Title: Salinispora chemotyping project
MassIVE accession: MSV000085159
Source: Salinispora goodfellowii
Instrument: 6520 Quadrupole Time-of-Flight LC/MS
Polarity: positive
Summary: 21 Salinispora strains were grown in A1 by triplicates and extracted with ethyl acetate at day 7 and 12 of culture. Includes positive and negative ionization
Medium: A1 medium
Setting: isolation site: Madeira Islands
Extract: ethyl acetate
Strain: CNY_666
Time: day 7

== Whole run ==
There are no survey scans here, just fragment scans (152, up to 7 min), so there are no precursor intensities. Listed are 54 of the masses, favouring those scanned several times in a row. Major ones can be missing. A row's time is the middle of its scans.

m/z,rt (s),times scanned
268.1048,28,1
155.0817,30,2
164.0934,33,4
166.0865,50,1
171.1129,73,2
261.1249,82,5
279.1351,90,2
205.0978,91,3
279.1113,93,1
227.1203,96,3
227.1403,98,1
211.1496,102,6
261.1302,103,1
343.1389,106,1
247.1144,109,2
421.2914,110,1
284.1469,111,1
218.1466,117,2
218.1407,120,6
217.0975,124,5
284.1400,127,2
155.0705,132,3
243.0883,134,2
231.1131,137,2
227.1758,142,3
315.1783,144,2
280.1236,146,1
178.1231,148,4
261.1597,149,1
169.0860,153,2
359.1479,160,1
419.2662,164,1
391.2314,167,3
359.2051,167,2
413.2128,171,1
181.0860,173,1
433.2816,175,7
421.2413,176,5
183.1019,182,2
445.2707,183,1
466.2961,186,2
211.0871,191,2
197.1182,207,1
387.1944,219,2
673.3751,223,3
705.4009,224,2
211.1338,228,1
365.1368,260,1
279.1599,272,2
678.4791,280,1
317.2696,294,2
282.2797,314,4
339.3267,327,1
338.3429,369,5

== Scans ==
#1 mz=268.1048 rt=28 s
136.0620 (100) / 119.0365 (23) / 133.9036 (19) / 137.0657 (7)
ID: [M+H]+ of C10H13N5O4, probably Adenosine, Nc1ncnc2c1ncn2C1OC(CO)C(O)C1O.
Peak formulas, by exact mass: 119.0365 C7H5NO+• | 136.0620 C5H6N5+ protonated adenine
Possible structures for C10H13N5O4 [M+H]+ (probability): 0.77 Adenosine, Nc1ncnc2c1ncn2C1OC(CO)C(O)C1O | 0.23 not listed

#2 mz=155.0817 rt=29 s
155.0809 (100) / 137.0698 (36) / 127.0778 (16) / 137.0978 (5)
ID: Likely formula C7H10N2O2 ([M+H]+, ion C7H11N2O2+).
Peak formulas, by exact mass: 137.0698 C7H9N2O+ (loss of H2O) | 155.0809 precursor
Possible structures for C7H10N2O2 [M+H]+ (probability): 0.12 5-(hydroxymethyl)-1-methyl-2-methylidenepyrimidin-4-one, C=C1NC(=O)C(CO)=CN1C | 0.03 5,8-diazaspiro[2.6]nonane-4,9-dione, O=C1NCCNC(=O)C12CC2 | 0.85 not listed

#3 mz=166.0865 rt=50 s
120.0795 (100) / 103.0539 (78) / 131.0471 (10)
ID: Best structure, with high confidence: Phenylalanine, NC(Cc1ccccc1)C(=O)O (C9H11NO2, [M+H]+). Likely class: Carboxylic acids and derivatives.
Peak formulas, by exact mass: 103.0539 C8H7+ (loss of CH5NO2) | 120.0795 C8H10N+ phenylalanine immonium
Possible structures for C9H11NO2 [M+H]+ (probability): 0.93 Phenylalanine, NC(Cc1ccccc1)C(=O)O | 0.07 not listed

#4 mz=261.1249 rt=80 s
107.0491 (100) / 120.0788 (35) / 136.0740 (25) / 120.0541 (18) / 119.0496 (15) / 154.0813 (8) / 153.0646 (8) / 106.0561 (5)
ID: cyclo(tyrosyl-prolyl), O=C1NC(Cc2ccc(O)cc2)C(=O)N2CCCC12 or a close isomer (C14H16N2O3, [M+H]+). Likely class: Carboxylic acids and derivatives.
Peak formulas, by exact mass: 107.0491 C7H7O+ | 119.0496 C8H7O+ | 153.0646 C7H9N2O2+

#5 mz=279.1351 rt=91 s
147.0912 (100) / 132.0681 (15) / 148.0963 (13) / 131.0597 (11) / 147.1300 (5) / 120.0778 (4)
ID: [M+H]+ of C14H18N2O4, probably alpha-ribazole, Cc1cc2ncn(C3OC(CO)C(O)C3O)c2cc1C. Likely class: Nucleoside and nucleotide analogues.
Peak formulas, by exact mass: 131.0597 C8H7N2+ | 132.0681 C8H8N2+• | 147.0912 C9H11N2+
Possible structures for C14H18N2O4 [M+H]+ (probability): 0.81 alpha-ribazole, Cc1cc2ncn(C3OC(CO)C(O)C3O)c2cc1C | 0.19 not listed

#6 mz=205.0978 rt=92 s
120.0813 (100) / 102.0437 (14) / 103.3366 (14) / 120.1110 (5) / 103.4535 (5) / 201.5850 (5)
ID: Likely formula C11H12N2O2 ([M+H]+, ion C11H13N2O2+).
Peak formulas, by exact mass: 120.0813 C8H10N+ (loss of C3H3NO2)

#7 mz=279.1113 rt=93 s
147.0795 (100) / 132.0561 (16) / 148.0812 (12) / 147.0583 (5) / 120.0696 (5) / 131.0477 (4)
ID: Likely formula C15H16N2O2 ([M+Na]+, ion C15H16N2NaO2+).
Peak formulas, by exact mass: 132.0561 C9H8O+• | 147.0795 C10H11O+

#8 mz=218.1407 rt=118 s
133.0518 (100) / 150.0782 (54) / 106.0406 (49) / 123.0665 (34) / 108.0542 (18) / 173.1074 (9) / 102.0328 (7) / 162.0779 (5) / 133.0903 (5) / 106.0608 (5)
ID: Likely formula C11H15N5 ([M+H]+, ion C11H16N5+).
Peak formulas, by exact mass: 102.0328 C7H4N+ | 106.0406 C5H4N3+ | 108.0542 C5H6N3+ | 123.0665 C5H7N4+ (loss of C6H9N) | 133.0518 C6H5N4+ (loss of C5H11N) | 150.0782 C6H8N5+ (loss of C5H8) | 162.0779 C7H8N5+ (loss of C4H8)
Possible structures for C11H15N5 [M+H]+ (probability): 0.45 9-methyl-N-(3-methylbut-2-enyl)purin-6-amine, CC(C)=CCNc1ncnc2c1ncn2C | 0.22 CC(C)=CCNc1ncnc2c1cnn2C | 0.14 7-methyl-N-(3-methylbut-2-enyl)purin-6-amine, CC(C)=CCNc1ncnc2ncn(C)c12 | 0.19 not listed

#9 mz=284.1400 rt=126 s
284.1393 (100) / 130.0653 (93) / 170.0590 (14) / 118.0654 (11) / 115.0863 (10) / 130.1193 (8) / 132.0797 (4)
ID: Tentative: cyclo(L-Trp-L-Pro) (C16H17N3O2, [M+H]+), O=C1NC(Cc2c[nH]c3ccccc23)C(=O)N2CCCC12, or a close isomer. Class: Carboxylic acids and derivatives.
Peak formulas, by exact mass: 115.0863 C5H11N2O+ | 118.0654 C8H8N+ | 130.0653 C9H8N+ | 132.0797 C9H10N+ | 170.0590 C11H8NO+ | 284.1393 precursor

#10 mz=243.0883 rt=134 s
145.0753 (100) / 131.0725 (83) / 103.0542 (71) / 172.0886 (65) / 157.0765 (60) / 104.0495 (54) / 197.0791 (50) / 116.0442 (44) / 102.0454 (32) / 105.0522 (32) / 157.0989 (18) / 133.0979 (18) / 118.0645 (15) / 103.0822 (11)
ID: Likely formula C12H10N4O2 ([M+H]+, ion C12H11N4O2+).
Peak formulas, by exact mass: 102.0454 C8H6+• | 103.0542 C8H7+ | 104.0495 C7H6N+ | 116.0442 C3H6N3O2+ | 118.0645 C8H8N+ | 131.0725 C9H9N+• | 145.0753 C9H9N2+ (loss of C3H2N2O2) | 157.0765 C10H9N2+ (loss of C2H2N2O2)
Possible structures for C12H10N4O2 [M+H]+ (probability): 0.33 lumichrome, Cc1cc2nc3[nH]c(=O)[nH]c(=O)c3nc2cc1C | 0.67 not listed

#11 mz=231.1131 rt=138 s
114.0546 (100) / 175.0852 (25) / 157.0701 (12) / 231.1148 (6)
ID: Likely formula C13H14N2O2 ([M+H]+, ion C13H15N2O2+).
Peak formulas, by exact mass: 114.0546 C5H8NO2+ | 175.0852 C10H11N2O+ (loss of C3H4O) | 231.1148 precursor
Possible structures for C13H14N2O2 [M+H]+ (probability): 0.48 N-[2-(1H-indol-3-yl)-2-oxoethyl]propanamide, CCC(=O)NCC(=O)c1c[nH]c2ccccc12 | 0.52 not listed

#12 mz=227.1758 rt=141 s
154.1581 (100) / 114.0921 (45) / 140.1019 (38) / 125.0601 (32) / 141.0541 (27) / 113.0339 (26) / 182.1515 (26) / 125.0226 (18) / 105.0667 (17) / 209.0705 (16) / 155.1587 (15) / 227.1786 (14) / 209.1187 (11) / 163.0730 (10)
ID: Likely formula C12H22N2O2 ([M+H]+, ion C12H23N2O2+).
Peak formulas, by exact mass: 105.0667 C3H9N2O2+ | 113.0339 C4H5N2O2+ | 114.0921 C6H12NO+ | 125.0601 C7H9O2+ | 154.1581 C10H20N+ (loss of C2H3NO2)
Possible structures for C12H22N2O2 [M+H]+ (probability): 0.07 Cyclo(L-leucyl-leucyl), CC(C)CC1NC(=O)C(CC(C)C)NC1=O | 0.07 Cyclo-(Leu-Ile), CCC(C)C1N=C(O)C(CC(C)C)N=C1O | 0.03 cyclo(L-isoleucyl-isoleucyl), CCC(C)C1NC(=O)C(C(C)CC)NC1=O | 0.83 not listed

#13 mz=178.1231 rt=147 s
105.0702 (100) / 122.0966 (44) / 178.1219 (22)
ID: Likely formula C11H15NO ([M+H]+, ion C11H16NO+).
Peak formulas, by exact mass: 105.0702 C8H9+ (loss of C3H7NO) | 122.0966 C8H12N+ (loss of C3H4O) | 178.1219 precursor
Possible structures for C11H15NO [M+H]+ (probability): 0.12 N-Phenethylpropionamide, CCC(=O)NCCc1ccccc1 | 0.88 not listed

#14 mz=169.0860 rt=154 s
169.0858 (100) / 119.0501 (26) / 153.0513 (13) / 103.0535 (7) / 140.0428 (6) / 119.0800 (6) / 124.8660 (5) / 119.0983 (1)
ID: Likely formula C9H12O3 ([M+H]+, ion C9H13O3+).
Peak formulas, by exact mass: 103.0535 C8H7+ | 119.0501 C8H7O+ | 169.0858 precursor
Possible structures for C9H12O3 [M+H]+ (probability): 0.08 1-methoxybicyclo[2.2.1]hept-5-ene-2-carboxylic acid, COC12C=CC(CC1C(=O)O)C2 | 0.05 1-(furan-3-yl)-3-methoxycyclobutan-1-ol, COC1CC(O)(c2ccoc2)C1 | 0.04 (1-hydroperoxy-1-methoxyethyl)benzene, COC(C)(OO)c1ccccc1 | 0.83 not listed

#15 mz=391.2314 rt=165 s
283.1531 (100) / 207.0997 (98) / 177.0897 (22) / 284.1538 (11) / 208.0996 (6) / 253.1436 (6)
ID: [M+H]+ of Hexa(methoxymethyl)melamine (C15H30N6O6); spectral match. COCN(COC)c1nc(N(COC)COC)nc(N(COC)COC)n1. Belongs to Organic nitrogen compounds / Organonitrogen compounds.
Peak formulas, by exact mass: 177.0897 C11H13O2+ | 283.1531 C13H21N3O4+•

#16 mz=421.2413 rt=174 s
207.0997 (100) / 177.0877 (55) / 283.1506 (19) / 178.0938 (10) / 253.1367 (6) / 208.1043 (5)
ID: [M+H]+ of C16H32N6O7, probably COCOCN(COC)c1nc(N(COC)COC)nc(N(COC)COC)n1. Likely class: Organonitrogen compounds.
Peak formulas, by exact mass: 283.1506 C10H23N2O7+
Possible structures for C16H32N6O7 [M+H]+ (probability): 0.75 COCOCN(COC)c1nc(N(COC)COC)nc(N(COC)COC)n1 | 0.25 not listed

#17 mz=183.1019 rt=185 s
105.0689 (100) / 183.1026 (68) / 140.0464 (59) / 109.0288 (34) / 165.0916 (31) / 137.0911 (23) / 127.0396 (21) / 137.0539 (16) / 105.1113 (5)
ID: Likely formula C10H14O3 ([M+H]+, ion C10H15O3+). Likely class: Pyrans.
Peak formulas, by exact mass: 105.0689 C8H9+ (loss of C2H6O3) | 109.0288 C6H5O2+ (loss of C4H10O) | 127.0396 C6H7O3+ (loss of C4H8) | 140.0464 C7H8O3+• | 165.0916 C10H13O2+ (loss of H2O) | 183.1026 precursor
Possible structures for C10H14O3 [M+H]+ (probability): 0.07 CCCCc1cc(OC)cc(=O)o1 (in silico) | 0.06 COc1cc(CC(C)C)oc(=O)c1 (in silico) | 0.87 not listed

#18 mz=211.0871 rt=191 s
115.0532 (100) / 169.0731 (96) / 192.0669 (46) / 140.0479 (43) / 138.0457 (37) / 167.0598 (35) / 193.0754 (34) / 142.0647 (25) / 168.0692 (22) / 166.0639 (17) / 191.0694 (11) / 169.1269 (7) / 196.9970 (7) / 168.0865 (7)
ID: [M+H]+ of C13H10N2O; a weak lead is 1-acetyl beta carboline, CC(=O)c1nccc2c1[nH]c1ccccc12 or something close to it.
Peak formulas, by exact mass: 115.0532 C9H7+ (loss of C4H4N2O) | 138.0457 C11H6+• | 142.0647 C10H8N+ (loss of C3H3NO) | 166.0639 C12H8N+ (loss of CH3NO) | 167.0598 C11H7N2+ (loss of C2H4O) | 168.0692 C11H8N2+• | 192.0669 C13H8N2+• | 193.0754 C13H9N2+ (loss of H2O)
Possible structures for C13H10N2O [M+H]+ (probability): 0.46 1-acetyl beta carboline, CC(=O)c1nccc2c1[nH]c1ccccc12 | 0.06 1-(1H-perimidin-2-yl)ethanone, CC(=O)C1=Nc2cccc3cccc(c23)N1 | 0.03 1-(9H-pyrido[3,4-b]indol-4-yl)ethanone, CC(=O)c1cncc2[nH]c3ccccc3c12 | 0.45 not listed

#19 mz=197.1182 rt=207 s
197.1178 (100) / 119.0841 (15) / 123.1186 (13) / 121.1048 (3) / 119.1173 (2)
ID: Likely formula C11H16O3 ([M+H]+, ion C11H17O3+).

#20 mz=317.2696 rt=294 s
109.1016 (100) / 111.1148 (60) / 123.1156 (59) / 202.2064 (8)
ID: Likely formula C18H36O4 ([M+H]+, ion C18H37O4+).
Peak formulas, by exact mass: 109.1016 C8H13+ | 123.1156 C9H15+

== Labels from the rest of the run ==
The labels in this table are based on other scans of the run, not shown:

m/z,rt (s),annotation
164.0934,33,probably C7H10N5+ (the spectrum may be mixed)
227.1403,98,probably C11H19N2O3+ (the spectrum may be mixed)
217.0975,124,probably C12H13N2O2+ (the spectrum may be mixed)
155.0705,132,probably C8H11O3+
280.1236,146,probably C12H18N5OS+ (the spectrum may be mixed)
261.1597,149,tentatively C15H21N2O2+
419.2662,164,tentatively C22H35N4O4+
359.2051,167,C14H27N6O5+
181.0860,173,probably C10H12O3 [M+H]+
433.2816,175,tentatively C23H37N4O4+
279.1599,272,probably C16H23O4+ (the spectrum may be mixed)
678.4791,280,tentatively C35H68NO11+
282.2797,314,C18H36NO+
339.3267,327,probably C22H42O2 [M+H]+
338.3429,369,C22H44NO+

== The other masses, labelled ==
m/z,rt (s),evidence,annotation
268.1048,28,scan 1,"likely Adenosine, C10H13N5O4 [M+H]+"
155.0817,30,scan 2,probably C7H10N2O2 [M+H]+
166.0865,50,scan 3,"Phenylalanine, C9H11NO2 [M+H]+"
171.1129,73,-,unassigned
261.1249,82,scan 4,"cyclo(tyrosyl-prolyl) or an isomer, C14H16N2O3 [M+H]+"
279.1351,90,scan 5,"likely alpha-ribazole, C14H18N2O4 [M+H]+"
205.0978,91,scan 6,probably C11H12N2O2 [M+H]+
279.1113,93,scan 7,probably C15H16N2O2 [M+Na]+
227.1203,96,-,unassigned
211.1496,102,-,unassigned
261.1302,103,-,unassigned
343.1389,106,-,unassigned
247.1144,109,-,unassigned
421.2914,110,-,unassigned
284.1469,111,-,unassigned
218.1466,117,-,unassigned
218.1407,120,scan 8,probably C11H15N5 [M+H]+
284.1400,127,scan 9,"tentatively cyclo(L-Trp-L-Pro) or an isomer, C16H17N3O2 [M+H]+"
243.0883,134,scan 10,probably C12H10N4O2 [M+H]+
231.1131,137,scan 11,probably C13H14N2O2 [M+H]+
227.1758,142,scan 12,probably C12H22N2O2 [M+H]+
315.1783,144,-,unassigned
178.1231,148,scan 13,probably C11H15NO [M+H]+
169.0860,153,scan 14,probably C9H12O3 [M+H]+
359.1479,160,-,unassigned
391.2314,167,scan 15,"putatively Hexa(methoxymethyl)melamine, C15H30N6O6 [M+H]+, usually a lab contaminant"
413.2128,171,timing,"probably [M+Na]+ of the molecule that gives 391.2314 (putatively Hexa(methoxymethyl)melamine), usually a lab contaminant"
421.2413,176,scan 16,"likely COCOCN(COC)c1nc(N(COC)COC)nc(N(COC)COC)n1, C16H32N6O7 [M+H]+, usually a lab contaminant"
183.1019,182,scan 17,probably C10H14O3 [M+H]+
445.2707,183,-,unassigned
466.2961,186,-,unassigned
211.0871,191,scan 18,"tentatively 1-acetyl beta carboline or an isomer, C13H10N2O [M+H]+"
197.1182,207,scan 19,probably C11H16O3 [M+H]+
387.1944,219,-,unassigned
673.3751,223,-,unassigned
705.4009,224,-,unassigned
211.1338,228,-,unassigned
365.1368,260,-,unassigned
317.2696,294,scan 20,probably C18H36O4 [M+H]+

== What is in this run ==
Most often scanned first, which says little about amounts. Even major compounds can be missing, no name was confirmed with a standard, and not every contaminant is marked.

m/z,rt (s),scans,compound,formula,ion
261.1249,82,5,cyclo(tyrosyl-prolyl) or an isomer,C14H16N2O3,[M+H]+
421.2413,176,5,"likely COCOCN(COC)c1nc(N(COC)COC)nc(N(COC)COC)n1, usually a lab contaminant",C16H32N6O7,[M+H]+
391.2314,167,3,"putatively Hexa(methoxymethyl)melamine, usually a lab contaminant",C15H30N6O6,[M+H]+
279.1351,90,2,likely alpha-ribazole,C14H18N2O4,[M+H]+
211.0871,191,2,tentatively 1-acetyl beta carboline or an isomer,C13H10N2O,[M+H]+
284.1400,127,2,tentatively cyclo(L-Trp-L-Pro) or an isomer,C16H17N3O2,[M+H]+
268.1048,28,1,likely Adenosine,C10H13N5O4,[M+H]+
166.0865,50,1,Phenylalanine,C9H11NO2,[M+H]+